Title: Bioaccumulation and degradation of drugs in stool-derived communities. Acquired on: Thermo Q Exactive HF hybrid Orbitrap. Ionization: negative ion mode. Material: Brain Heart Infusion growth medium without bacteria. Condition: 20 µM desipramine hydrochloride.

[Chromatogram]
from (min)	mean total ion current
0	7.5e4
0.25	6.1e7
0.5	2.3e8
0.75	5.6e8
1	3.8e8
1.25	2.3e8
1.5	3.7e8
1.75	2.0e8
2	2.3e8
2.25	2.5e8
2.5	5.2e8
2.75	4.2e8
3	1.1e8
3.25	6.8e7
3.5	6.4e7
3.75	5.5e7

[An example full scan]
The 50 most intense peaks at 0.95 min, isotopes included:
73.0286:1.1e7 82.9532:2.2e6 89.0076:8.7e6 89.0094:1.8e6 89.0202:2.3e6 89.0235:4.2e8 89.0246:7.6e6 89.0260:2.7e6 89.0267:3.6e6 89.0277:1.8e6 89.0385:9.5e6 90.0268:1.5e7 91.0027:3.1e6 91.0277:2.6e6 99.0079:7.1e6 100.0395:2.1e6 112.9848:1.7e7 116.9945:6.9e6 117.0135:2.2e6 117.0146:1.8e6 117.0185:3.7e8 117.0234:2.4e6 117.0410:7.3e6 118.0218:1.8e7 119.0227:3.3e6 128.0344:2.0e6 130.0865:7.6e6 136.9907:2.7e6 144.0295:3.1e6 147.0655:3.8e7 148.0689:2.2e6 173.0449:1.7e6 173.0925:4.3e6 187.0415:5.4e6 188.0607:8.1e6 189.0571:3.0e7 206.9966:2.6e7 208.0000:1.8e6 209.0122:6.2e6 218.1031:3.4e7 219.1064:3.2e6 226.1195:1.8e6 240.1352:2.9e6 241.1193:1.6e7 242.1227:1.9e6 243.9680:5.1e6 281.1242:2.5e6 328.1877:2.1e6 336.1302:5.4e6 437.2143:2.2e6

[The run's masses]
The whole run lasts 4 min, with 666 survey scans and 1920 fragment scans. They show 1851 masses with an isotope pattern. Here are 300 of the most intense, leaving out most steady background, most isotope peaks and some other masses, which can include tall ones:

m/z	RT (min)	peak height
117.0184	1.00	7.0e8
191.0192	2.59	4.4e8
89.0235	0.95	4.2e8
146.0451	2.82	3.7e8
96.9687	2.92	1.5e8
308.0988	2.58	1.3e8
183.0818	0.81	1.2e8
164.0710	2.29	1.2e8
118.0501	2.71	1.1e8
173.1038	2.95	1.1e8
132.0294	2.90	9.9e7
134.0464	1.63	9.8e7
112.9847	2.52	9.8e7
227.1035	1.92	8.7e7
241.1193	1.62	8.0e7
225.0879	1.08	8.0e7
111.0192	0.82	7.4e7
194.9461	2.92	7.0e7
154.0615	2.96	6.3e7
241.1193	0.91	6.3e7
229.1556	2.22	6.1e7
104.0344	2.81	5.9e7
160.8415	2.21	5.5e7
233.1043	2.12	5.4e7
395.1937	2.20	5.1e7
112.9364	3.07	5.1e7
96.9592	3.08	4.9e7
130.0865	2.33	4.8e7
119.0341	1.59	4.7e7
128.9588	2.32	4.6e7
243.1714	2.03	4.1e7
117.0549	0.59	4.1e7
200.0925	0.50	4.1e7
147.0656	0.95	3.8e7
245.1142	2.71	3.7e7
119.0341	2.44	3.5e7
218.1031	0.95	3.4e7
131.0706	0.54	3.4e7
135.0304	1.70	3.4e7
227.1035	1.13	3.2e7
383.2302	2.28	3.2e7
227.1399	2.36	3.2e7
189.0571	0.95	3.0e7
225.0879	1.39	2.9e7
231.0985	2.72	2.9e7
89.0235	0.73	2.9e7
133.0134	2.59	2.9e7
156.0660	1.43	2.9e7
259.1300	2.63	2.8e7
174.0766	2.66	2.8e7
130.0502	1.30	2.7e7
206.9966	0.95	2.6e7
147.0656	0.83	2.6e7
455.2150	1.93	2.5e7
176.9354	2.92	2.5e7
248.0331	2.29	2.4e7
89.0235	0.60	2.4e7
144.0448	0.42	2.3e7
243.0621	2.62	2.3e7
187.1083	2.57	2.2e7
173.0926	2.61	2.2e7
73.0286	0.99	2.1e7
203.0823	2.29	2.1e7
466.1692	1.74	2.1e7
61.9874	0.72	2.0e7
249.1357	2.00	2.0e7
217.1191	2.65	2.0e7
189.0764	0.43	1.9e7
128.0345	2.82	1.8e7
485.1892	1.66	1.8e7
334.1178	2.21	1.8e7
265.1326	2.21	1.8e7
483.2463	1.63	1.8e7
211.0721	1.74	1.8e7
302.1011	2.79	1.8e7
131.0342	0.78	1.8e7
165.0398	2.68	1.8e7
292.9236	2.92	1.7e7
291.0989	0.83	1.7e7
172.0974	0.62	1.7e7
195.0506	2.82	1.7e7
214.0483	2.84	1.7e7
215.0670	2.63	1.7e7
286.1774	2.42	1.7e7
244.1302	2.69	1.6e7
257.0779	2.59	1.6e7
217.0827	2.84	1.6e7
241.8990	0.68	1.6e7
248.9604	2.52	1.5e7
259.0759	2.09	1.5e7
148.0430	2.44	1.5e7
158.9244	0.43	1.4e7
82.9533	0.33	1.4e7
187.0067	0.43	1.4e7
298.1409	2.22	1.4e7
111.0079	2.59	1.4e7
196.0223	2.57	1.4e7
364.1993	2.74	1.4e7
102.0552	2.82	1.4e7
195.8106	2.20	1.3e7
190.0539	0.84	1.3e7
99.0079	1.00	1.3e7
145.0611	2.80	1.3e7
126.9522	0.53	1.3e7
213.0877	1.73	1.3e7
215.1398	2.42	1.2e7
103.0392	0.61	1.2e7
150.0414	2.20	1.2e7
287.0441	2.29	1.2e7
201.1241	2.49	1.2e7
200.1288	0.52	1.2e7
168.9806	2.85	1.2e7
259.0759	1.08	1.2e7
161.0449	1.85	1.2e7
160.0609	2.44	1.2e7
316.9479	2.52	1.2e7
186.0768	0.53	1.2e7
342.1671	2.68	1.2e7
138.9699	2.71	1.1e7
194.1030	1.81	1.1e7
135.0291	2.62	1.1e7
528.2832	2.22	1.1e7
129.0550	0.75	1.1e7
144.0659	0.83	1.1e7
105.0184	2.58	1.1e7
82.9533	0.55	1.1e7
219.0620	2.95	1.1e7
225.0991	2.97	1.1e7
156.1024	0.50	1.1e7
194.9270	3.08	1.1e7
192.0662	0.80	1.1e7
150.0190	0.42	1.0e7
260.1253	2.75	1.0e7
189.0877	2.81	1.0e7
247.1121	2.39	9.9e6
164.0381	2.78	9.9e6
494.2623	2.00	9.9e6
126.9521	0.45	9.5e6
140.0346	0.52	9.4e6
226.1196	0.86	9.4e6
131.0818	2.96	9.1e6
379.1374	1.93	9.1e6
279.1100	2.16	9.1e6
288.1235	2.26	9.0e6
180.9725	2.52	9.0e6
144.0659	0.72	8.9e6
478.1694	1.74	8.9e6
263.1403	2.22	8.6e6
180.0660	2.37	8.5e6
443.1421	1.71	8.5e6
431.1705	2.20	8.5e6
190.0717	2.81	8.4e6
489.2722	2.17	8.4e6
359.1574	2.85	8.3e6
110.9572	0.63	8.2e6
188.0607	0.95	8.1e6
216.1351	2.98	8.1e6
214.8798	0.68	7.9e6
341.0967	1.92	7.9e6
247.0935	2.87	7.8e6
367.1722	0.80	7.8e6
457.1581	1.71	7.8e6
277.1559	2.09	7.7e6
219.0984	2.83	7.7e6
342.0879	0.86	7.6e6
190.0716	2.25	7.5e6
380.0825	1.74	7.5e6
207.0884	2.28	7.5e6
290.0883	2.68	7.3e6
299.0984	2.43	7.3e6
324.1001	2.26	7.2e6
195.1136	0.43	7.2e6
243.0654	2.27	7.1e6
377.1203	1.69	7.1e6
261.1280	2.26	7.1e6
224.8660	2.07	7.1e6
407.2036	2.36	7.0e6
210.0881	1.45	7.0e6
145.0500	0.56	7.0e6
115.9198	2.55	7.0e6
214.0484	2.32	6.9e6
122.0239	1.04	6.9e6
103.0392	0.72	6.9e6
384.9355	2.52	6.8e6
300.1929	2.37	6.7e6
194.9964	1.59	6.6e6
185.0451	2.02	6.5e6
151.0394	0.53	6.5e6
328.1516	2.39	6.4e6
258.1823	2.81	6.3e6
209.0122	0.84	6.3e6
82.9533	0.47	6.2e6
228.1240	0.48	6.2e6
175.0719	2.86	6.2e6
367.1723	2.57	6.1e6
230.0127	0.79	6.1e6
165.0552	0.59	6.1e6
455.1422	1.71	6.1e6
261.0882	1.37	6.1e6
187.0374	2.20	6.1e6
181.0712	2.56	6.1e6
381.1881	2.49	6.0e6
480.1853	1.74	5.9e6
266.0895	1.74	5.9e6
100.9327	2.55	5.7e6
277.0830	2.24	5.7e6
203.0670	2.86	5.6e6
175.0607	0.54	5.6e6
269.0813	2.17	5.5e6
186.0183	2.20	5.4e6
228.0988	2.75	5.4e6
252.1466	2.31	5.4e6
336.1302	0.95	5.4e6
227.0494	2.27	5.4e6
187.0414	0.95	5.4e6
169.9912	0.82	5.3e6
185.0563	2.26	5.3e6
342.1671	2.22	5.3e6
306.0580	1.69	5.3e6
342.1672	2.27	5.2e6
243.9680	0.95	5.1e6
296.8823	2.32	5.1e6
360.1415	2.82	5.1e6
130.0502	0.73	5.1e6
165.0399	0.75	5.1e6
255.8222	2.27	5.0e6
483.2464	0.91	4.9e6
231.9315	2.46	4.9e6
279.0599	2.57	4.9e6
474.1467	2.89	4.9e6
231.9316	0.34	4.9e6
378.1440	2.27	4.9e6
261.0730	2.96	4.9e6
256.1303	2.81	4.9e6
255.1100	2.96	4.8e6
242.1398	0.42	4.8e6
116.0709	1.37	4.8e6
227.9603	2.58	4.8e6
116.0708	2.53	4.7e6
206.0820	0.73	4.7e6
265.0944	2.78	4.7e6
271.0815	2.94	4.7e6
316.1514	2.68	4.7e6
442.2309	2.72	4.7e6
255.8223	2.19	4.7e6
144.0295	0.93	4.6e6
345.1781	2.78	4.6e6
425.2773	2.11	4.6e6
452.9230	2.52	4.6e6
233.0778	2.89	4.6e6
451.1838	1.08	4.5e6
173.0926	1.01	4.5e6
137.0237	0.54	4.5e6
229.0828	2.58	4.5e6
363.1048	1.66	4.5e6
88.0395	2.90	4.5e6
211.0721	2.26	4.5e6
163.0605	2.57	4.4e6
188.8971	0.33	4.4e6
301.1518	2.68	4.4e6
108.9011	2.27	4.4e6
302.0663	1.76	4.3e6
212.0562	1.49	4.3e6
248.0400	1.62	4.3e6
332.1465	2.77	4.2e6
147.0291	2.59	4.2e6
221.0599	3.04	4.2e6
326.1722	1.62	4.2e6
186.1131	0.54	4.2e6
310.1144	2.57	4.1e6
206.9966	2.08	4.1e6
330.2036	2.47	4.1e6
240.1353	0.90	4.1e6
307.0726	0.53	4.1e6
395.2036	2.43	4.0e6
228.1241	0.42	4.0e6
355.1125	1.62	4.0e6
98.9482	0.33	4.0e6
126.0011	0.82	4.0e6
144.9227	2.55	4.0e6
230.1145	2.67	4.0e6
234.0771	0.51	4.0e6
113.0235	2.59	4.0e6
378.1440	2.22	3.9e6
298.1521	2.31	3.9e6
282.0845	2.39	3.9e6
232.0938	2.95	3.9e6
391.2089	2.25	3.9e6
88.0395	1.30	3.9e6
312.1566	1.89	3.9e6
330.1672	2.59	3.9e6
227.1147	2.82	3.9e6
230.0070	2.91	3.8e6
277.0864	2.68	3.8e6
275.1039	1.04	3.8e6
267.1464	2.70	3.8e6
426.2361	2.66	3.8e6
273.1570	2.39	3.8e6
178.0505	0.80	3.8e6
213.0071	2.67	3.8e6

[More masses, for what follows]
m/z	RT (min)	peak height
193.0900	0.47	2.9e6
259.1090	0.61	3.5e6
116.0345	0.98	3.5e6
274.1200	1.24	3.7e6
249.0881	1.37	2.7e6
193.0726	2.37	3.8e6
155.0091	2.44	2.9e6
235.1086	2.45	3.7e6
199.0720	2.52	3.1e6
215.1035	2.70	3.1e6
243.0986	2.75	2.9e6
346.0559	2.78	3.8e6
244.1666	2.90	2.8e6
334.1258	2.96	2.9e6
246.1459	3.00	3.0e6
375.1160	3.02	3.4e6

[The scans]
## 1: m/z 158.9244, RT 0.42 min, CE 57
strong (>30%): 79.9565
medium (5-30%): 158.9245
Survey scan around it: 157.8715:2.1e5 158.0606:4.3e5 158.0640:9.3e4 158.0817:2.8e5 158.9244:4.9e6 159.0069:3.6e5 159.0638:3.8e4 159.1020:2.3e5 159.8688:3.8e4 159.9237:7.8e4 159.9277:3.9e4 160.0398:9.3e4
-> Likely (sulfodisulfanyl)methane, CSSS(=O)(=O)O (CH4O3S3, [M-H]-).
Structure candidates for CH4O3S3 [M-H]-, most likely first:
(sulfodisulfanyl)methane, CSSS(=O)(=O)O: 0.74
none of these: 0.26

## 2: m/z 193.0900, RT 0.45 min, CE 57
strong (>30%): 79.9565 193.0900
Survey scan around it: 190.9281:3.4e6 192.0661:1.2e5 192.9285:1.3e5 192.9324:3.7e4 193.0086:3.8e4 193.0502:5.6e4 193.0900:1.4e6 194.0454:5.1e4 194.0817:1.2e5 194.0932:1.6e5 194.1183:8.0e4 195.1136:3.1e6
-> Tentatively octane-1-sulfonic acid, CCCCCCCCS(=O)(=O)O (C8H18O3S, [M-H]-). Likely class: Organic sulfonic acids and derivatives.
Structure candidates for C8H18O3S [M-H]-, most likely first:
octane-1-sulfonic acid, CCCCCCCCS(=O)(=O)O: 0.66
none of these: 0.34

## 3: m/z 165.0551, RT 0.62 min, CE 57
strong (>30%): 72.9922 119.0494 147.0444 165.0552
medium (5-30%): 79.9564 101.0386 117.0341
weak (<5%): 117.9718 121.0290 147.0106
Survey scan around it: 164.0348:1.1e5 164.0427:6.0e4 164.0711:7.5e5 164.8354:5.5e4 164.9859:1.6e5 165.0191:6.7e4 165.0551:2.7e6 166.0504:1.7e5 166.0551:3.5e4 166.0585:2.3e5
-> 3-phenyllactic acid, C9H10O3, [M-H]-, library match (level 2). SMILES O=C(O)C(O)Cc1ccccc1. Belongs to Phenylpropanoic acids.
Peaks:
m/z 165.0552 C9H9O3- (precursor)
m/z 147.0444 C9H7O2- (loss of H2O)
m/z 119.0494 C8H7O- (loss of CH2O2)
m/z 117.0341 C8H5O- (loss of CH4O2)
m/z 101.0386 C8H5- (loss of CH2O2 + H2O)
m/z 72.9922 C2HO3- (loss of C7H8)

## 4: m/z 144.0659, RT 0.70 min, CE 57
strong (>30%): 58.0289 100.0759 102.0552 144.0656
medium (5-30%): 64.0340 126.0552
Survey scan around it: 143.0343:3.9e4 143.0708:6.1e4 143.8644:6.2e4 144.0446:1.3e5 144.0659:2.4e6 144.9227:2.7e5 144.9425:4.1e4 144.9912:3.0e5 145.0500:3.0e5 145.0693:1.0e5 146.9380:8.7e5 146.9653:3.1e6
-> Likely 4-acetamidobutanoate, CC(=O)NCCCC(=O)O (C6H11NO3, [M-H]-). Likely class: Carboxylic acids and derivatives.
Peaks:
m/z 144.0656 C6H10NO3- (precursor)
m/z 126.0552 C6H8NO2- (loss of H2O)
m/z 102.0552 C4H8NO2- (loss of C2H2O)
m/z 100.0759 C5H10NO- (loss of CO2)
m/z 58.0289 C2H4NO- (loss of C4H6O2)
Structure candidates for C6H11NO3 [M-H]-, most likely first:
4-acetamidobutanoate, CC(=O)NCCCC(=O)O: 0.89
none of these: 0.11

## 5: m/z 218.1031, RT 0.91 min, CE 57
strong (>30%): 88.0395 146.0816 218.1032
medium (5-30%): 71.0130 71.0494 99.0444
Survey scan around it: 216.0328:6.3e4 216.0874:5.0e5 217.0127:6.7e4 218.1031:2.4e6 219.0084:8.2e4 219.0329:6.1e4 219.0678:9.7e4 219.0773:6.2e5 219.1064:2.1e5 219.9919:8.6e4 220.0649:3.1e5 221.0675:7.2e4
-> Neutral formula C9H17NO5 ([M-H]-); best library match pantothenic acid, SMILES CC(C)(CO)C(O)C(=O)NCCC(=O)O. Class: Organic oxygen compounds > Organooxygen compounds.
Peaks:
m/z 218.1032 C9H16NO5- (precursor)
m/z 146.0816 C6H12NO3- from *NC(=O)C(O)C(C)(C)CO
m/z 99.0444 C5H7O2-
m/z 88.0395 C3H6NO2-
m/z 71.0494 C4H7O- from *C(C)(C)CO
m/z 71.0130 C3H3O2-

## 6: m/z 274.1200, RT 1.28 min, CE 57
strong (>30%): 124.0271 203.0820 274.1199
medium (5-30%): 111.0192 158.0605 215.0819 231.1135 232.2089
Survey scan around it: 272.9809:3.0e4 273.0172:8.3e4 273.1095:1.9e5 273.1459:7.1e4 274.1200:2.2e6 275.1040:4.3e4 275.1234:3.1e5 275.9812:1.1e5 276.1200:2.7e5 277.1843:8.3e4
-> Likely Cyclo(S-Phe-S-Gln), NC(=O)CCC1NC(=O)C(Cc2ccccc2)NC1=O or a close isomer (C14H17N3O3, [M-H]-). Likely class: Carboxylic acids and derivatives.
Peaks:
m/z 274.1199 C14H16N3O3- (precursor)
m/z 231.1135 C13H15N2O2- (loss of HNCO)
m/z 215.0819 C12H11N2O2- (loss of C2H5NO)
m/z 203.0820 C11H11N2O2- (loss of C3H5NO)
m/z 158.0605 C10H8NO-
m/z 111.0192 C4H3N2O2-

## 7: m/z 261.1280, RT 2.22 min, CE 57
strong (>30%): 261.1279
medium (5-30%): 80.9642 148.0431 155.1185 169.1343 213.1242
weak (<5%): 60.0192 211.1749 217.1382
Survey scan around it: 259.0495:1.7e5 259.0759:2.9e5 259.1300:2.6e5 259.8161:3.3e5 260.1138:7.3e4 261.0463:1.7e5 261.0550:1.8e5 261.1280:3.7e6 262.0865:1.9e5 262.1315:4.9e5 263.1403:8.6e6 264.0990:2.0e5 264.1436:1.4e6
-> [M-H]- of C11H22N2O3S; a weak lead is Leu-met, CSCCC(NC(=O)C(N)CC(C)C)C(=O)O or something close to it. Likely class: Carboxylic acids and derivatives.
Peaks:
m/z 261.1279 C11H21N2O3S- (precursor)
m/z 217.1382 C10H21N2OS- (loss of CO2)
m/z 213.1242 C10H17N2O3- (loss of CH4S)
m/z 169.1343 C9H17N2O- (loss of C2H4O2S)
m/z 155.1185 C8H15N2O-
m/z 148.0431 C5H10NO2S-
m/z 80.9642 HO3S-
Structure candidates for C11H22N2O3S [M-H]-, most likely first:
H-Ile-Met-OH, CCC(C)C(N)C(=O)NC(CCSC)C(=O)O: 0.18
Leu-met, CSCCC(NC(=O)C(N)CC(C)C)C(=O)O: 0.18
none of these: 0.64

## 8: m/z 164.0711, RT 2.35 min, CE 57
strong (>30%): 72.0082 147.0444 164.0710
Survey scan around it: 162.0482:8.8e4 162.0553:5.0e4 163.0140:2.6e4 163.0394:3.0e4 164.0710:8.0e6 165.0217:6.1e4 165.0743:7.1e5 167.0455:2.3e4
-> Best structure, with high confidence: Phenylalanine, NC(Cc1ccccc1)C(=O)O (C9H11NO2, [M-H]-). Likely class: Carboxylic acids and derivatives.
Peaks:
m/z 164.0710 C9H10NO2- (precursor)
m/z 147.0444 C9H7O2- (loss of NH3)
m/z 72.0082 C2H2NO2- (loss of C7H8)
Structure candidates for C9H11NO2 [M-H]-, most likely first:
Phenylalanine, NC(Cc1ccccc1)C(=O)O: 0.97
none of these: 0.03

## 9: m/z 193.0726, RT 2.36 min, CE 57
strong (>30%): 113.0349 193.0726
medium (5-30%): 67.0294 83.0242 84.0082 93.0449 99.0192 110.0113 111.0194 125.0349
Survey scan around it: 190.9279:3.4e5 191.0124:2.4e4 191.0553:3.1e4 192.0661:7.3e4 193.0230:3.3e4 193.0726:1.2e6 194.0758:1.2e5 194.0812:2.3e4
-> [M-H]- of C8H10N4O2; a weak lead is Cyclo(-Gly-His), O=C1CNC(=O)C(Cc2cnc[nH]2)N1 or something close to it. Likely class: Carboxylic acids and derivatives.
Peaks:
m/z 193.0726 C8H9N4O2- (precursor)
m/z 125.0349 C5H5N2O2- (loss of C3H4N2)
m/z 113.0349 C4H5N2O2- (loss of C4H4N2)
m/z 111.0194 C4H3N2O2- (loss of C4H6N2)
m/z 99.0192 C3H3N2O2- (loss of C5H6N2)
m/z 93.0449 C5H5N2-
m/z 84.0082 C3H2NO2-
m/z 83.0242 C3H3N2O-
m/z 67.0294 C3H3N2-

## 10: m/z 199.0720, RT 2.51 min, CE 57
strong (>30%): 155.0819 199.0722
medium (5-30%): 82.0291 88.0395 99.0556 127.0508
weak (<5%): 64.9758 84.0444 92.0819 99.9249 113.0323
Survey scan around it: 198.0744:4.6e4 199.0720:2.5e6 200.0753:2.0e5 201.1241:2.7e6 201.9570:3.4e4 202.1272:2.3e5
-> Likely 2-[[(2S)-5-oxopyrrolidine-2-carbonyl]amino]propanoic acid, CC(NC(=O)C1CCC(=O)N1)C(=O)O or a close isomer (C8H12N2O4, [M-H]-). Likely class: Carboxylic acids and derivatives.
Peaks:
m/z 199.0722 C8H11N2O4- (precursor)
m/z 155.0819 C7H11N2O2- (loss of CO2)
m/z 127.0508 C5H7N2O2- (loss of C3H4O2)
m/z 99.0556 C4H7N2O-
m/z 88.0395 C3H6NO2-
m/z 84.0444 C4H6NO-
m/z 82.0291 C4H4NO-

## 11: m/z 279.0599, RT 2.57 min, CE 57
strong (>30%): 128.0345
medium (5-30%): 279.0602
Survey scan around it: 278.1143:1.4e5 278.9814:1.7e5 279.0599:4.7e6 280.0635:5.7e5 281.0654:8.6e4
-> [M+Na-2H]- of C10H14N2O6; a weak lead is PyroGlu-Glu, O=C(O)CCC(NC(=O)C1CCC(=O)N1)C(=O)O or something close to it. Likely class: Carboxylic acids and derivatives. This ion alone may not settle the call.
Peaks:
m/z 279.0602 C10H12N2NaO6- (precursor)
m/z 128.0345 C5H6NO3-

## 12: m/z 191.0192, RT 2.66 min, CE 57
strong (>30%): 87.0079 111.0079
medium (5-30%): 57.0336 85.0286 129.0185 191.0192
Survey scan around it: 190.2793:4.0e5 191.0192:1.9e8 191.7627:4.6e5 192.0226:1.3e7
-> Neutral formula C6H8O7 ([M-H]-); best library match Citric acid, SMILES C(=O)(O)C(O)(CC(=O)O)CC(=O)O. Belongs to Organic acids and derivatives > Carboxylic acids and derivatives.
Peaks:
m/z 191.0192 C6H7O7- (precursor)
m/z 129.0185 C5H5O4- (loss of CH2O3)
m/z 111.0079 C5H3O3- (loss of CH4O4)
m/z 87.0079 C3H3O3-
m/z 85.0286 C4H5O2-
m/z 57.0336 C3H5O-

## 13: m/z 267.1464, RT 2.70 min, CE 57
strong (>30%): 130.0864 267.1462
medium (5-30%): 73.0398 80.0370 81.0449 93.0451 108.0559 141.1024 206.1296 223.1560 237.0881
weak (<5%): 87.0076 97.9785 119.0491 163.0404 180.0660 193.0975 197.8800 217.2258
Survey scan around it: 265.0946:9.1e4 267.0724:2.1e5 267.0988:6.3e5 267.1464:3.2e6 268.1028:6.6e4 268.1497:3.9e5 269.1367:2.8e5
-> [M-H]- of C12H20N4O3; a weak lead is Histidinyl-Leucine, CC(C)CC(NC(=O)C(N)Cc1c[nH]cn1)C(=O)O or something close to it. Likely class: Carboxylic acids and derivatives.
Peaks:
m/z 267.1462 C12H19N4O3- (precursor)
m/z 223.1560 C11H19N4O- (loss of CO2)
m/z 206.1296 C11H16N3O- (loss of CH3NO2)
m/z 193.0975 C10H13N2O2- (loss of C2H6N2O)
m/z 180.0660 C9H10NO3- (loss of C3H9N3)
m/z 163.0404 C9H7O3-
m/z 141.1024 C7H13N2O-
m/z 130.0864 C6H12NO2-
m/z 119.0491 C8H7O-
m/z 108.0559 C5H6N3-
m/z 93.0451 C5H5N2-
m/z 87.0076 C3H3O3-
m/z 81.0449 C4H5N2-
m/z 73.0398 C2H5N2O-
Structure candidates for C12H20N4O3 [M-H]-, most likely first:
Histidinyl-Leucine, CC(C)CC(NC(=O)C(N)Cc1c[nH]cn1)C(=O)O: 0.26
Histidinyl-Isoleucine, CCC(C)C(NC(=O)C(N)Cc1c[nH]cn1)C(=O)O: 0.16
none of these: 0.58

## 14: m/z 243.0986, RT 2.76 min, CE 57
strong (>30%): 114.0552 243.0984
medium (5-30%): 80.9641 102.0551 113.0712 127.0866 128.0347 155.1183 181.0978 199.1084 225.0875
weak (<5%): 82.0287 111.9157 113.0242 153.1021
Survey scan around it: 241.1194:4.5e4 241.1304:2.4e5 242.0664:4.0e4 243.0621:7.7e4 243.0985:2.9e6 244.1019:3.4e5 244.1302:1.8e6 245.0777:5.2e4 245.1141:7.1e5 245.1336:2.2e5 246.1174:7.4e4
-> [M-H]- of C10H16N2O5; a weak lead is Prolylglutamic acid, O=C(O)CCC(NC(=O)C1CCCN1)C(=O)O or something close to it. Likely class: Carboxylic acids and derivatives.
Peaks:
m/z 243.0984 C10H15N2O5- (precursor)
m/z 225.0875 C10H13N2O4- (loss of H2O)
m/z 199.1084 C9H15N2O3- (loss of CO2)
m/z 181.0978 C9H13N2O2- (loss of CH2O3)
m/z 155.1183 C8H15N2O- (loss of C2O4)
m/z 153.1021 C8H13N2O- (loss of C2H2O4)
m/z 128.0347 C5H6NO3-
m/z 127.0866 C6H11N2O-
m/z 114.0552 C5H8NO2-
m/z 113.0712 C5H9N2O-
m/z 113.0242 C5H5O3-
m/z 102.0551 C4H8NO2-
m/z 82.0287 C4H4NO-

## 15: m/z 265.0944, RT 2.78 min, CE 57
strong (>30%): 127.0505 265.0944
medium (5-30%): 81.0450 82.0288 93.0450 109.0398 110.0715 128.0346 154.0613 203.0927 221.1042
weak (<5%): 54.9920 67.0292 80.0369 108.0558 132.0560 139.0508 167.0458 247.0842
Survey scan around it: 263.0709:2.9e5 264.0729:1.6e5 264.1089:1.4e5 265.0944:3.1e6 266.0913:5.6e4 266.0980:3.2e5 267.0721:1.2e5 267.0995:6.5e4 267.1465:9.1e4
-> Likely O=C1CCC(C(=O)NC(Cc2cnc[nH]2)C(=O)O)N1 or a close isomer (C11H14N4O4, [M-H]-). Likely class: Carboxylic acids and derivatives.
Peaks:
m/z 265.0944 C11H13N4O4- (precursor)
m/z 247.0842 C11H11N4O3- (loss of H2O)
m/z 221.1042 C10H13N4O2- (loss of CO2)
m/z 203.0927 C10H11N4O- (loss of CH2O3)
m/z 167.0458 C7H7N2O3- (loss of C4H6N2O)
m/z 154.0613 C6H8N3O2-
m/z 139.0508 C6H7N2O2-
m/z 132.0560 C7H6N3-
m/z 128.0346 C5H6NO3-
m/z 127.0505 C5H7N2O2-
m/z 110.0715 C5H8N3-
m/z 109.0398 C5H5N2O-
m/z 93.0450 C5H5N2-
m/z 82.0288 C4H4NO-
m/z 81.0450 C4H5N2-
m/z 67.0292 C3H3N2-

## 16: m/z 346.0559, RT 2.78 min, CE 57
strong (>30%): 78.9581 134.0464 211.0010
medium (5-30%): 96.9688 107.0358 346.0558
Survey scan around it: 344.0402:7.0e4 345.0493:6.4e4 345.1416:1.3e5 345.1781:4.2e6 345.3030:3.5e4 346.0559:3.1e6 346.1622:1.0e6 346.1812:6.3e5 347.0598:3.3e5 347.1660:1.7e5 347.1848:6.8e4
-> 3'-AMP, C10H14N5O7P, [M-H]-, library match (level 2). SMILES Nc1ncnc2c1ncn2C1OC(CO)C(OP(=O)(O)O)C1O. Belongs to Ribonucleoside 3'-phosphates.
Peaks:
m/z 346.0558 C10H13N5O7P- (precursor)
m/z 96.9688 H2O4P- dihydrogen phosphate
m/z 78.9581 O3P- metaphosphate

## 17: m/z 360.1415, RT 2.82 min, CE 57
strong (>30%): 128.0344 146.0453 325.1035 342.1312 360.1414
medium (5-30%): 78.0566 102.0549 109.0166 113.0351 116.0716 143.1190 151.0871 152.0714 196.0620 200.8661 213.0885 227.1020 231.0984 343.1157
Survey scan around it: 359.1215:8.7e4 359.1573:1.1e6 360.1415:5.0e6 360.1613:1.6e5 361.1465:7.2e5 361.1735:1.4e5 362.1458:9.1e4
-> [M-H]- of C14H23N3O8; a weak lead is Asp-Val-Glu, CC(C)C(NC(=O)C(N)CC(=O)O)C(=O)NC(CCC(=O)O)C(=O)O or something close to it. Likely class: Polypeptides.
Peaks:
m/z 360.1414 C14H22N3O8- (precursor)
m/z 343.1157 C14H19N2O8- (loss of NH3)
m/z 342.1312 C14H20N3O7- (loss of H2O)
m/z 325.1035 C14H17N2O7- (loss of H2O + NH3)
m/z 231.0984 C9H15N2O5-
m/z 227.1020 C10H15N2O4-
m/z 196.0620 C9H10NO4-
m/z 152.0714 C8H10NO2-
m/z 151.0871 C8H11N2O-
m/z 146.0453 C5H8NO4-
m/z 143.1190 C7H15N2O-
m/z 128.0344 C5H6NO3-
m/z 116.0716 C5H10NO2-
m/z 113.0351 C4H5N2O2-
m/z 102.0549 C4H8NO2-
m/z 78.0566 C2H8NO2-

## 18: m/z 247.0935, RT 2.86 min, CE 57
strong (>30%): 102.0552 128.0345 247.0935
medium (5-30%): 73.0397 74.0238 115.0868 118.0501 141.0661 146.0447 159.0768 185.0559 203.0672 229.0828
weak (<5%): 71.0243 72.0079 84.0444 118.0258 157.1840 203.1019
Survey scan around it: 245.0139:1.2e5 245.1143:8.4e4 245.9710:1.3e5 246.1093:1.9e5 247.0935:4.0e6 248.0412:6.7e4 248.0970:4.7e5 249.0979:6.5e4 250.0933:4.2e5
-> [M-H]- of C9H16N2O6; a weak lead is Thr-Glu, CC(O)C(N)C(=O)NC(CCC(=O)O)C(=O)O or something close to it. Likely class: Carboxylic acids and derivatives.
Peaks:
m/z 247.0935 C9H15N2O6- (precursor)
m/z 229.0828 C9H13N2O5- (loss of H2O)
m/z 203.1019 C8H15N2O4- (loss of CO2)
m/z 203.0672 C7H11N2O5- (loss of C2H4O)
m/z 185.0559 C7H9N2O4- (loss of C2H6O2)
m/z 159.0768 C6H11N2O3- (loss of C3H4O3)
m/z 146.0447 C5H8NO4-
m/z 141.0661 C6H9N2O2-
m/z 128.0345 C5H6NO3-
m/z 118.0501 C4H8NO3-
m/z 115.0868 C5H11N2O-
m/z 102.0552 C4H8NO2-
m/z 84.0444 C4H6NO-
m/z 74.0238 C2H4NO2-
m/z 73.0397 C2H5N2O-
m/z 72.0079 C2H2NO2-

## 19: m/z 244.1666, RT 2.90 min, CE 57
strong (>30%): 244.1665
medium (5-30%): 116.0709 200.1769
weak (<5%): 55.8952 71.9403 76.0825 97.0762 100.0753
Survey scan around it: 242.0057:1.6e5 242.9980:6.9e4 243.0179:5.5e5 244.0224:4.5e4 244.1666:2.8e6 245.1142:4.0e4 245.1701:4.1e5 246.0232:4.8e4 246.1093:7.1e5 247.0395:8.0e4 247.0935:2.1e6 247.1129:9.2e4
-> [M-H]- of C11H23N3O3; a weak lead is Lysylvaline, CC(C)C(NC(=O)C(N)CCCCN)C(=O)O or something close to it. Likely class: Carboxylic acids and derivatives.
Peaks:
m/z 244.1665 C11H22N3O3- (precursor)
m/z 200.1769 C10H22N3O- (loss of CO2)
m/z 116.0709 C5H10NO2-
m/z 100.0753 C5H10NO-
m/z 97.0762 C5H9N2-

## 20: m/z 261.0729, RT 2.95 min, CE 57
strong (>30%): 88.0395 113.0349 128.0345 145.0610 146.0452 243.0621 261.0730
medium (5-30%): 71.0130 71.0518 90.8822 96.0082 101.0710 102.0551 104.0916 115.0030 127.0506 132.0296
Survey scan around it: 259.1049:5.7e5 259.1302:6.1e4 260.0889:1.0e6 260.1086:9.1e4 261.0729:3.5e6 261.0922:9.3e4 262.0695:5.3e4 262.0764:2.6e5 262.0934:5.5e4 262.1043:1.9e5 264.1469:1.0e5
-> Formula C9H14N2O7, ion [M-H]-. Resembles Asp-Glu (NC(CC(=O)O)C(=O)NC(CCC(=O)O)C(=O)O) but not peak for peak; possibly an isomer. Class: Organic acids and derivatives > Carboxylic acids and derivatives.
Peaks:
m/z 261.0730 C9H13N2O7- (precursor)
m/z 243.0621 C9H11N2O6- (loss of H2O)
m/z 146.0452 C5H8NO4-
m/z 128.0345 C5H6NO3-
m/z 113.0349 C4H5N2O2-
m/z 102.0551 C4H8NO2-
m/z 96.0082 C4H2NO2-

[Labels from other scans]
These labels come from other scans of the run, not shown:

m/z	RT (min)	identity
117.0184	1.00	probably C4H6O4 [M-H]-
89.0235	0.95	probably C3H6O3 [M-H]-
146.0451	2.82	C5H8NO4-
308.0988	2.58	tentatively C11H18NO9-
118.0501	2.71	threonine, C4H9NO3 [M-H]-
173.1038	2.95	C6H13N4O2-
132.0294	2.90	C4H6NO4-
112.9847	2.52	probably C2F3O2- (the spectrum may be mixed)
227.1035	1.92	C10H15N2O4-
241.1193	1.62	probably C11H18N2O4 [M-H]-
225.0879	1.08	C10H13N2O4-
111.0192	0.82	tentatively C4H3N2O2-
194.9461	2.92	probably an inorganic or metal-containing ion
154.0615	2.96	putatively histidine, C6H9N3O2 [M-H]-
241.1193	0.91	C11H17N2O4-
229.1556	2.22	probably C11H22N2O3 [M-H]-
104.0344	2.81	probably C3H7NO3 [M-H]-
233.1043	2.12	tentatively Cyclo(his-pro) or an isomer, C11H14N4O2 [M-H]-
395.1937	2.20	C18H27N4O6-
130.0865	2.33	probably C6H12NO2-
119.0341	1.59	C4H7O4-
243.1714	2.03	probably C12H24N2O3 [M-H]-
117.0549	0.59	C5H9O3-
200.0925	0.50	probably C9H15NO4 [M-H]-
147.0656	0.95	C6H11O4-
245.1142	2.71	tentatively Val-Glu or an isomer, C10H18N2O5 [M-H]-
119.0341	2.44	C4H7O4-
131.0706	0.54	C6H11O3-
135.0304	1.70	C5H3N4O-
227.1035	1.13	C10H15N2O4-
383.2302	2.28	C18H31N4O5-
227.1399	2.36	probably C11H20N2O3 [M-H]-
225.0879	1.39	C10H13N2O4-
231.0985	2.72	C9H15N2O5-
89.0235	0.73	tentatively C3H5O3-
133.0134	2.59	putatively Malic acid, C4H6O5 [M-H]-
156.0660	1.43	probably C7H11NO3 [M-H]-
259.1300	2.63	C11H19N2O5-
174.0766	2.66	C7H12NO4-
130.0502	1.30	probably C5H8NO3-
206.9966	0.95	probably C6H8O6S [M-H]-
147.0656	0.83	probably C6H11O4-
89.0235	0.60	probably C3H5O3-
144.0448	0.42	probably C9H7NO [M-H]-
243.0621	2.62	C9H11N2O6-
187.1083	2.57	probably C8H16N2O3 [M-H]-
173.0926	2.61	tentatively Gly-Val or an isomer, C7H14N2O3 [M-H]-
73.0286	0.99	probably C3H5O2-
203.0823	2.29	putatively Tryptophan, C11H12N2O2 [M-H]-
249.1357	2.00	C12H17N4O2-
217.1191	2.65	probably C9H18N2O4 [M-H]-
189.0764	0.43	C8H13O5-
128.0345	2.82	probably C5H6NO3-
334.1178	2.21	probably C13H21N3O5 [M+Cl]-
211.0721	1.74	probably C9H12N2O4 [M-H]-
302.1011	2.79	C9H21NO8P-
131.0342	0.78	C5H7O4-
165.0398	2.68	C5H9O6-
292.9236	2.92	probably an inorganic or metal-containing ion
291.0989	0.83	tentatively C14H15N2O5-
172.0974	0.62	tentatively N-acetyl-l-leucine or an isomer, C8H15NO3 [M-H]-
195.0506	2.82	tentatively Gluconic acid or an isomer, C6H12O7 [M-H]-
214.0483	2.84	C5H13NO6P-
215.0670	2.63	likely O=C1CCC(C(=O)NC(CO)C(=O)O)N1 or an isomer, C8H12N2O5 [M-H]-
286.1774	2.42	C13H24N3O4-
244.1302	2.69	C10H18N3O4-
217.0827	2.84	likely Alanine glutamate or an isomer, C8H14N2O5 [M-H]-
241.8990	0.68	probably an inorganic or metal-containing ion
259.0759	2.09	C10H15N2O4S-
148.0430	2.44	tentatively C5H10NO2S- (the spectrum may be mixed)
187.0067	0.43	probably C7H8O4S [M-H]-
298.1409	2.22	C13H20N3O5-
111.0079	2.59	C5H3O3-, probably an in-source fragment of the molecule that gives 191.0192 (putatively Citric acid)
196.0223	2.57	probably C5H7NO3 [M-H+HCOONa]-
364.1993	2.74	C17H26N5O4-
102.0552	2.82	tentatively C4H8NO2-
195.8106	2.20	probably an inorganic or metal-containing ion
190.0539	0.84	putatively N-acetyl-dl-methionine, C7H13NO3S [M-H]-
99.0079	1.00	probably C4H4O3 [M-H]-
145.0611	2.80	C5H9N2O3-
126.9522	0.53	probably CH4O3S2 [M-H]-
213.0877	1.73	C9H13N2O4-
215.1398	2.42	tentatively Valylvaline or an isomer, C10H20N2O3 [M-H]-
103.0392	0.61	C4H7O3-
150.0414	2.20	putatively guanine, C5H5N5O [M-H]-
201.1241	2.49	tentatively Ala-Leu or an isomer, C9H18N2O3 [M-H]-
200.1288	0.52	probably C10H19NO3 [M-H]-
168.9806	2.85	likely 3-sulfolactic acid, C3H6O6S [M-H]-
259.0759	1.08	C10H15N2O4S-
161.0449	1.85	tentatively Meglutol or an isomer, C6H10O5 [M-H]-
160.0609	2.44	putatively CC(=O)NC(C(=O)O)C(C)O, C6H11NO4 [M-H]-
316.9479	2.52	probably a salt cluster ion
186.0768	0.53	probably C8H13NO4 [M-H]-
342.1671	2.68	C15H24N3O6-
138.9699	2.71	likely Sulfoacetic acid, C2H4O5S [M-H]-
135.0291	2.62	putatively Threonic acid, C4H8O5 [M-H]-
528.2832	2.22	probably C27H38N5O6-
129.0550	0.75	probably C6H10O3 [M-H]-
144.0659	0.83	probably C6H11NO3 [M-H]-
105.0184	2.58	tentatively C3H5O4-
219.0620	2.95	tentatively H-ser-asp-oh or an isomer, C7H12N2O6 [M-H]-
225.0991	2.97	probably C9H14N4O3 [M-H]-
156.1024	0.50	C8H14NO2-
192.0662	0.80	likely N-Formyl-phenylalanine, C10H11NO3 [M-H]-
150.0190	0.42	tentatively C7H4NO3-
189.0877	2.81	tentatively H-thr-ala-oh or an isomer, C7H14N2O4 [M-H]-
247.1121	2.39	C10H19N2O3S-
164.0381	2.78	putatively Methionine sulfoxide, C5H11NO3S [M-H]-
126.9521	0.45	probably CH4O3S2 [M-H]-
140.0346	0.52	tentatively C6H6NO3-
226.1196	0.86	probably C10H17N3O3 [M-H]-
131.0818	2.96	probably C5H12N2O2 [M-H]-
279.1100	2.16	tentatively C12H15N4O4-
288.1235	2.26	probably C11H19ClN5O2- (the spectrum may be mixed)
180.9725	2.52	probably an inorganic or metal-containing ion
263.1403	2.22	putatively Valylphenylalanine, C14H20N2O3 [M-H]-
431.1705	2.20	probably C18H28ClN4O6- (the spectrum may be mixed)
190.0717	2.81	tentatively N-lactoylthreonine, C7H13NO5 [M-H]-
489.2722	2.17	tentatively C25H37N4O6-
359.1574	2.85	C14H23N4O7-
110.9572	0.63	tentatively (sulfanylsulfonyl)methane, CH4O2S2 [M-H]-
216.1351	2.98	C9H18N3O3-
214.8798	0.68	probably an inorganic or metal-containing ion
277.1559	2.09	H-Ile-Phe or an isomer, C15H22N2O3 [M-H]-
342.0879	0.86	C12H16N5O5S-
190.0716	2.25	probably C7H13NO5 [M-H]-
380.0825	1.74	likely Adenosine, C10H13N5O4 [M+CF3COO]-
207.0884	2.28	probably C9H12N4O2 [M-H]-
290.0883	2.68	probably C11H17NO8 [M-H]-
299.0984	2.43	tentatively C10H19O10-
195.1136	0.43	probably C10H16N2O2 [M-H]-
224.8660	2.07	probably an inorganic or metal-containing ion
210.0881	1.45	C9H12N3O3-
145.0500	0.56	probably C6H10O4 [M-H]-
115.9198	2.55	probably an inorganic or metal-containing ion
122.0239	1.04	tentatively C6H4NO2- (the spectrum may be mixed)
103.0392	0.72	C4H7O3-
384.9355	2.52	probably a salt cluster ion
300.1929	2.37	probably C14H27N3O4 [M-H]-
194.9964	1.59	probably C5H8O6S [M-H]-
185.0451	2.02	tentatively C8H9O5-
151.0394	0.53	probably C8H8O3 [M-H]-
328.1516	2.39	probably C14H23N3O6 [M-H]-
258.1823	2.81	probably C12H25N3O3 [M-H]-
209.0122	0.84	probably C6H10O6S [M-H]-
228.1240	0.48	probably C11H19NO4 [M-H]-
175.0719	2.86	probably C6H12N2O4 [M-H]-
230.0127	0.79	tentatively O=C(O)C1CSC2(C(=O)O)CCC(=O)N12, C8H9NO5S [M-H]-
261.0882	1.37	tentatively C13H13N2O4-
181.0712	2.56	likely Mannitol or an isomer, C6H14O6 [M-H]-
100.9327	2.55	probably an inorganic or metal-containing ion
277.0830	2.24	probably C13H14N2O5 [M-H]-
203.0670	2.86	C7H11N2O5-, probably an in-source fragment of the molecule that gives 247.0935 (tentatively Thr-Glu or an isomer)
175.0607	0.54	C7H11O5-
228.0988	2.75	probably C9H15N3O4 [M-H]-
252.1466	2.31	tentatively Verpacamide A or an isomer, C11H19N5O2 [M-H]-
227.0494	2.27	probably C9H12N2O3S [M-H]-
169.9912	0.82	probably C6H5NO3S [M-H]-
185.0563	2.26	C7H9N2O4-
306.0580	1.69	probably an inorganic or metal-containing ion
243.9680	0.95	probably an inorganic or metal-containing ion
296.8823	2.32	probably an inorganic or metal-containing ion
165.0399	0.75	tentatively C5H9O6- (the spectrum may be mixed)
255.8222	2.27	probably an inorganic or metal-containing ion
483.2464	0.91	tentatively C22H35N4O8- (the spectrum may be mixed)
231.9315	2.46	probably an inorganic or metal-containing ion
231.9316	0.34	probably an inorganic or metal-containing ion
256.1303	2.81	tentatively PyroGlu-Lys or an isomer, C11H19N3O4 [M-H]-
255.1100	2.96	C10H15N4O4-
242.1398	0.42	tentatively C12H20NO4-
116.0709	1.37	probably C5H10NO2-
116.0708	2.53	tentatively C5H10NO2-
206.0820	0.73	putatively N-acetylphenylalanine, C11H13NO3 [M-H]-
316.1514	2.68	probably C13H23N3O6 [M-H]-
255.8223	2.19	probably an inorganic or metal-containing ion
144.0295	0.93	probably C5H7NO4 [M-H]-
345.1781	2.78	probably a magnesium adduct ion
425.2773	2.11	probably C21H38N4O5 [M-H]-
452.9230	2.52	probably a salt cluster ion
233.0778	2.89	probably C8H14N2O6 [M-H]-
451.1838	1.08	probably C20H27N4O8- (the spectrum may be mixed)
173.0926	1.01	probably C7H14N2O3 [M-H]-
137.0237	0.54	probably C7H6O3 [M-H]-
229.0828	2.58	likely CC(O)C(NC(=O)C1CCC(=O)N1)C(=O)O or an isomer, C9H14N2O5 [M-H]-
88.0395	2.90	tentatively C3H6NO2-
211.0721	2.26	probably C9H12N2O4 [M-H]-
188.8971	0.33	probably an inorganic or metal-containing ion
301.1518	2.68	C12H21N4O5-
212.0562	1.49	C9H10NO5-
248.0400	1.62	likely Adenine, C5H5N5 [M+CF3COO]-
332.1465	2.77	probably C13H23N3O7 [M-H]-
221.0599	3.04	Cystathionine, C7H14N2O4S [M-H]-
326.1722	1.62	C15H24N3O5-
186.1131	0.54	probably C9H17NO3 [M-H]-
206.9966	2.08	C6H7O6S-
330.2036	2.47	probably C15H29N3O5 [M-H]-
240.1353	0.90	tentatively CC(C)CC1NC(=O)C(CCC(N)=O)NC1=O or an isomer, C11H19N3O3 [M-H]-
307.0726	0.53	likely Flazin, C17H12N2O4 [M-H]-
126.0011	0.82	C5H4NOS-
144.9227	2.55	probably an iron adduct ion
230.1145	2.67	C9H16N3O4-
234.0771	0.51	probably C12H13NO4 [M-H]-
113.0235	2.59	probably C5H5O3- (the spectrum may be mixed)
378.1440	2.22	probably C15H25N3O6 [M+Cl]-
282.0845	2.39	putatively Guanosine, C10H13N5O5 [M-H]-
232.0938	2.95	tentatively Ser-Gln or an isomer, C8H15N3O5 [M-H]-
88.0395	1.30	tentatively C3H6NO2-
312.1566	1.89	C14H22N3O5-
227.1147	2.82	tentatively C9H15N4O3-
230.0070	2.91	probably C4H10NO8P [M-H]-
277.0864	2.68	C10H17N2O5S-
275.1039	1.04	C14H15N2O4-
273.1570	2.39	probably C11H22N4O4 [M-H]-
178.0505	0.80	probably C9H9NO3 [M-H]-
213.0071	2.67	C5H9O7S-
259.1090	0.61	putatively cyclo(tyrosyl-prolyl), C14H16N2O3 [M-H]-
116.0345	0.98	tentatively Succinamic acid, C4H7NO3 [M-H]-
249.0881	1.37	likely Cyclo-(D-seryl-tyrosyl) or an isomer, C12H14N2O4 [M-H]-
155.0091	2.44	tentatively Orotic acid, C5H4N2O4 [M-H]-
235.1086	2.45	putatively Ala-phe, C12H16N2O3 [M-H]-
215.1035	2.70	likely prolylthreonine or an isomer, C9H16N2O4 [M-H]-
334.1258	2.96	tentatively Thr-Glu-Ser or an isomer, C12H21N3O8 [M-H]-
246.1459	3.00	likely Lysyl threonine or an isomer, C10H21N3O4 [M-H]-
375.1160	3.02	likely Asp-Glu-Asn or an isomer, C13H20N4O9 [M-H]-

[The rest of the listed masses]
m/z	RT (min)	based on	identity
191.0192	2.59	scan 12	putatively Citric acid, C6H8O7 [M-H]-
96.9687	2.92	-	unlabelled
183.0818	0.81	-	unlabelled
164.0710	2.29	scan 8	Phenylalanine, C9H11NO2 [M-H]-
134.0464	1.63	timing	probably [M-H]- of the molecule that gives 248.0400 (likely Adenine)
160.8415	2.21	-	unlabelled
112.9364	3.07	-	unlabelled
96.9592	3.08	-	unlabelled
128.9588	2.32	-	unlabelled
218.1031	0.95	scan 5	putatively pantothenic acid, C9H17NO5 [M-H]-
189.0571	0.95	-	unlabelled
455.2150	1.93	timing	probably [2M-H]- of the molecule that gives 227.1035 (C10H16N2O4)
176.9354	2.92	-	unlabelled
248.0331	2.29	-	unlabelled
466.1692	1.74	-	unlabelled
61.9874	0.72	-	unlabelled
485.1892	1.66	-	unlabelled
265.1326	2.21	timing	probably [M+Cl]- of the molecule that gives 229.1556 (C11H22N2O3)
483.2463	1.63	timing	probably [2M-H]- of the molecule that gives 241.1193 (C11H18N2O4)
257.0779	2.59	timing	probably [M-H]- of the molecule that gives 279.0599 (tentatively PyroGlu-Glu or an isomer)
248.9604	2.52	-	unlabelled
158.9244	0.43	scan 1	likely (sulfodisulfanyl)methane, CH4O3S3 [M-H]-
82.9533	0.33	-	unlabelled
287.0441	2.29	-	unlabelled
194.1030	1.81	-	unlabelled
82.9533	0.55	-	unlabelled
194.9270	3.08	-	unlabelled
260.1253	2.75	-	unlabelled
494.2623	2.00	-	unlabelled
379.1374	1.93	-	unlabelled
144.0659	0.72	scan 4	likely 4-acetamidobutanoate, C6H11NO3 [M-H]-
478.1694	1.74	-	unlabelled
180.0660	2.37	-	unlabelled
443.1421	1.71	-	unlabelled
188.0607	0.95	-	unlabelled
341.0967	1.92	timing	probably [M+CF3COO]- of the molecule that gives 227.1035 (C10H16N2O4)
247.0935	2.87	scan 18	tentatively Thr-Glu or an isomer, C9H16N2O6 [M-H]-
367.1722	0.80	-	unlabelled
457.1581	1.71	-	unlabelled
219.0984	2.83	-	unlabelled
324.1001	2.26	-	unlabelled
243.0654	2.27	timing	probably [M+Cl]- of the molecule that gives 207.0884 (C9H12N4O2)
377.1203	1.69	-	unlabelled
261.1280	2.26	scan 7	tentatively Leu-met or an isomer, C11H22N2O3S [M-H]-
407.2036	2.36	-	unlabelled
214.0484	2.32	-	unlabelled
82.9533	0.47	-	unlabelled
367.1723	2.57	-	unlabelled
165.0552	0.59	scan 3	putatively 3-phenyllactic acid, C9H10O3 [M-H]-
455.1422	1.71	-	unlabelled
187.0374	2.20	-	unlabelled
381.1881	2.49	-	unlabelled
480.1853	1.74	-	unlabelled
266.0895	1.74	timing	probably [M-H]- of the molecule that gives 380.0825 (likely Adenosine)
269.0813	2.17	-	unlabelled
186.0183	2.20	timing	probably [M+Cl]- of the molecule that gives 150.0414 (putatively guanine)
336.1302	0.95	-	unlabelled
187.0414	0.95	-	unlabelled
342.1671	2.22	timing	probably [M-H]- of the molecule that gives 378.1440 (C15H25N3O6)
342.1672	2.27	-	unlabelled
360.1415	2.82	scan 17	tentatively Asp-Val-Glu or an isomer, C14H23N3O8 [M-H]-
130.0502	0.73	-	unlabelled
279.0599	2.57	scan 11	tentatively PyroGlu-Glu or an isomer, C10H14N2O6 [M+Na-2H]-
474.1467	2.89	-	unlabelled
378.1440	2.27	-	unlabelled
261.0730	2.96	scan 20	tentatively Asp-Glu or an isomer, C9H14N2O7 [M-H]-
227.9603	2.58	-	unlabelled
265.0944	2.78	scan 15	likely O=C1CCC(C(=O)NC(Cc2cnc[nH]2)C(=O)O)N1 or an isomer, C11H14N4O4 [M-H]-
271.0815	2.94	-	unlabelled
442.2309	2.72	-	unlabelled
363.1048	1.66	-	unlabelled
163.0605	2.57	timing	probably [M-H-H2O]- of the molecule that gives 181.0712 (likely Mannitol or an isomer)
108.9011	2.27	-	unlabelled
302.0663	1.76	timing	probably [M+Cl]- of the molecule that gives 380.0825 (likely Adenosine)
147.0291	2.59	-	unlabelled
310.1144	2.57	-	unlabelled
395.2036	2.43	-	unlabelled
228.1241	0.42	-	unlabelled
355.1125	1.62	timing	probably [M+CF3COO]- of the molecule that gives 241.1193 (C11H18N2O4)
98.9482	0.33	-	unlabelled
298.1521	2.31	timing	probably [M+HCOO]- of the molecule that gives 252.1466 (tentatively Verpacamide A or an isomer)
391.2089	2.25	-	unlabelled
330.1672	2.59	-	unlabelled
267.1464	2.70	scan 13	tentatively Histidinyl-Leucine or an isomer, C12H20N4O3 [M-H]-
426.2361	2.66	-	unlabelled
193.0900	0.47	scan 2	tentatively octane-1-sulfonic acid, C8H18O3S [M-H]-, usually a lab contaminant
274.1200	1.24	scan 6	likely Cyclo(S-Phe-S-Gln) or an isomer, C14H17N3O3 [M-H]-
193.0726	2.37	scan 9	tentatively Cyclo(-Gly-His) or an isomer, C8H10N4O2 [M-H]-
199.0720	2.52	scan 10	likely 2-[[(2S)-5-oxopyrrolidine-2-carbonyl]amino]propanoic acid or an isomer, C8H12N2O4 [M-H]-
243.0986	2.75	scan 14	tentatively Prolylglutamic acid or an isomer, C10H16N2O5 [M-H]-
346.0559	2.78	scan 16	putatively 3'-AMP, C10H14N5O7P [M-H]-
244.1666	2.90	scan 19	tentatively Lysylvaline or an isomer, C11H23N3O3 [M-H]-

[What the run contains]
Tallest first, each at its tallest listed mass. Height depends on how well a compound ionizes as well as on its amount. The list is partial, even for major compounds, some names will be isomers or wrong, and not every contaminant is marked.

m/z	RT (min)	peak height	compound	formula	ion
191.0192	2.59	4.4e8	putatively Citric acid	C6H8O7	[M-H]-
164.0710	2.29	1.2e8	Phenylalanine	C9H11NO2	[M-H]-
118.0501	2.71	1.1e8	threonine	C4H9NO3	[M-H]-
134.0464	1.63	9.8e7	likely Adenine	C5H5N5	probably [M-H]-
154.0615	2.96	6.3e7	putatively histidine	C6H9N3O2	[M-H]-
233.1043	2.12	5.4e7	tentatively Cyclo(his-pro) or an isomer	C11H14N4O2	[M-H]-
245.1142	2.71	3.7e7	tentatively Val-Glu or an isomer	C10H18N2O5	[M-H]-
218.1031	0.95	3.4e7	putatively pantothenic acid	C9H17NO5	[M-H]-
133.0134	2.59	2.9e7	putatively Malic acid	C4H6O5	[M-H]-
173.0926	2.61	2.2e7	tentatively Gly-Val or an isomer	C7H14N2O3	[M-H]-
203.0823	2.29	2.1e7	putatively Tryptophan	C11H12N2O2	[M-H]-
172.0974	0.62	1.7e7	tentatively N-acetyl-l-leucine or an isomer	C8H15NO3	[M-H]-
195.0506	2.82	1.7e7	tentatively Gluconic acid or an isomer	C6H12O7	[M-H]-
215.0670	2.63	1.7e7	likely O=C1CCC(C(=O)NC(CO)C(=O)O)N1 or an isomer	C8H12N2O5	[M-H]-
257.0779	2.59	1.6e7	tentatively PyroGlu-Glu or an isomer	C10H14N2O6	probably [M-H]-
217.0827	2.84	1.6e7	likely Alanine glutamate or an isomer	C8H14N2O5	[M-H]-
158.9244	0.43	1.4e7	likely (sulfodisulfanyl)methane	CH4O3S3	[M-H]-
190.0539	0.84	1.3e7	putatively N-acetyl-dl-methionine	C7H13NO3S	[M-H]-
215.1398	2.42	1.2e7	tentatively Valylvaline or an isomer	C10H20N2O3	[M-H]-
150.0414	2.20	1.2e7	putatively guanine	C5H5N5O	[M-H]-
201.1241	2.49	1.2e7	tentatively Ala-Leu or an isomer	C9H18N2O3	[M-H]-
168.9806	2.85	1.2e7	likely 3-sulfolactic acid	C3H6O6S	[M-H]-
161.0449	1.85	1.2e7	tentatively Meglutol or an isomer	C6H10O5	[M-H]-
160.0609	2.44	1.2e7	putatively CC(=O)NC(C(=O)O)C(C)O	C6H11NO4	[M-H]-
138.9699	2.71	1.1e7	likely Sulfoacetic acid	C2H4O5S	[M-H]-
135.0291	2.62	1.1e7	putatively Threonic acid	C4H8O5	[M-H]-
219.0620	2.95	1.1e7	tentatively H-ser-asp-oh or an isomer	C7H12N2O6	[M-H]-
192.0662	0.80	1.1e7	likely N-Formyl-phenylalanine	C10H11NO3	[M-H]-
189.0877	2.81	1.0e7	tentatively H-thr-ala-oh or an isomer	C7H14N2O4	[M-H]-
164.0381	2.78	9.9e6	putatively Methionine sulfoxide	C5H11NO3S	[M-H]-
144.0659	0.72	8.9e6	likely 4-acetamidobutanoate	C6H11NO3	[M-H]-
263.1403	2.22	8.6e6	putatively Valylphenylalanine	C14H20N2O3	[M-H]-
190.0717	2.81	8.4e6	tentatively N-lactoylthreonine	C7H13NO5	[M-H]-
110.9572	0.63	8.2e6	tentatively (sulfanylsulfonyl)methane	CH4O2S2	[M-H]-
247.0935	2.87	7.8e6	tentatively Thr-Glu or an isomer	C9H16N2O6	[M-H]-
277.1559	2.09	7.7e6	H-Ile-Phe or an isomer	C15H22N2O3	[M-H]-
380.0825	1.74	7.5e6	likely Adenosine	C10H13N5O4	[M+CF3COO]-
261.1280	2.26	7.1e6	tentatively Leu-met or an isomer	C11H22N2O3S	[M-H]-
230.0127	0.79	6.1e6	tentatively O=C(O)C1CSC2(C(=O)O)CCC(=O)N12	C8H9NO5S	[M-H]-
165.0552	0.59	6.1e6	putatively 3-phenyllactic acid	C9H10O3	[M-H]-
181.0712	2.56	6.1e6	likely Mannitol or an isomer	C6H14O6	[M-H]-
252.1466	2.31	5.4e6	tentatively Verpacamide A or an isomer	C11H19N5O2	[M-H]-
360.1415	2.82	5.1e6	tentatively Asp-Val-Glu or an isomer	C14H23N3O8	[M-H]-
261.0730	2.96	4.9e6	tentatively Asp-Glu or an isomer	C9H14N2O7	[M-H]-
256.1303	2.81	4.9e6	tentatively PyroGlu-Lys or an isomer	C11H19N3O4	[M-H]-
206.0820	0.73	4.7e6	putatively N-acetylphenylalanine	C11H13NO3	[M-H]-
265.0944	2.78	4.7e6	likely O=C1CCC(C(=O)NC(Cc2cnc[nH]2)C(=O)O)N1 or an isomer	C11H14N4O4	[M-H]-
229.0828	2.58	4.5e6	likely CC(O)C(NC(=O)C1CCC(=O)N1)C(=O)O or an isomer	C9H14N2O5	[M-H]-
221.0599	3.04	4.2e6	Cystathionine	C7H14N2O4S	[M-H]-
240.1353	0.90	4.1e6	tentatively CC(C)CC1NC(=O)C(CCC(N)=O)NC1=O or an isomer	C11H19N3O3	[M-H]-
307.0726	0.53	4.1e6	likely Flazin	C17H12N2O4	[M-H]-
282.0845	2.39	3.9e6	putatively Guanosine	C10H13N5O5	[M-H]-
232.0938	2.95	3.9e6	tentatively Ser-Gln or an isomer	C8H15N3O5	[M-H]-
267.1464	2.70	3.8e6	tentatively Histidinyl-Leucine or an isomer	C12H20N4O3	[M-H]-
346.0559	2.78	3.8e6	putatively 3'-AMP	C10H14N5O7P	[M-H]-
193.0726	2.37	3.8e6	tentatively Cyclo(-Gly-His) or an isomer	C8H10N4O2	[M-H]-
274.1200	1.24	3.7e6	likely Cyclo(S-Phe-S-Gln) or an isomer	C14H17N3O3	[M-H]-
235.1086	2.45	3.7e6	putatively Ala-phe	C12H16N2O3	[M-H]-
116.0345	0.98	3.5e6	tentatively Succinamic acid	C4H7NO3	[M-H]-
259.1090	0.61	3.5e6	putatively cyclo(tyrosyl-prolyl)	C14H16N2O3	[M-H]-
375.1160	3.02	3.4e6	likely Asp-Glu-Asn or an isomer	C13H20N4O9	[M-H]-
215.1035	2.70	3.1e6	likely prolylthreonine or an isomer	C9H16N2O4	[M-H]-
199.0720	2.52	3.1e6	likely 2-[[(2S)-5-oxopyrrolidine-2-carbonyl]amino]propanoic acid or an isomer	C8H12N2O4	[M-H]-
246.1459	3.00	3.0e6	likely Lysyl threonine or an isomer	C10H21N3O4	[M-H]-
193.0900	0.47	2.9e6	tentatively octane-1-sulfonic acid, usually a lab contaminant	C8H18O3S	[M-H]-
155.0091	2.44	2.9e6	tentatively Orotic acid	C5H4N2O4	[M-H]-
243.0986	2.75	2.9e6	tentatively Prolylglutamic acid or an isomer	C10H16N2O5	[M-H]-
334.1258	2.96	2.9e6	tentatively Thr-Glu-Ser or an isomer	C12H21N3O8	[M-H]-
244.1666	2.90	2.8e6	tentatively Lysylvaline or an isomer	C11H23N3O3	[M-H]-
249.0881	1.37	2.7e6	likely Cyclo-(D-seryl-tyrosyl) or an isomer	C12H14N2O4	[M-H]-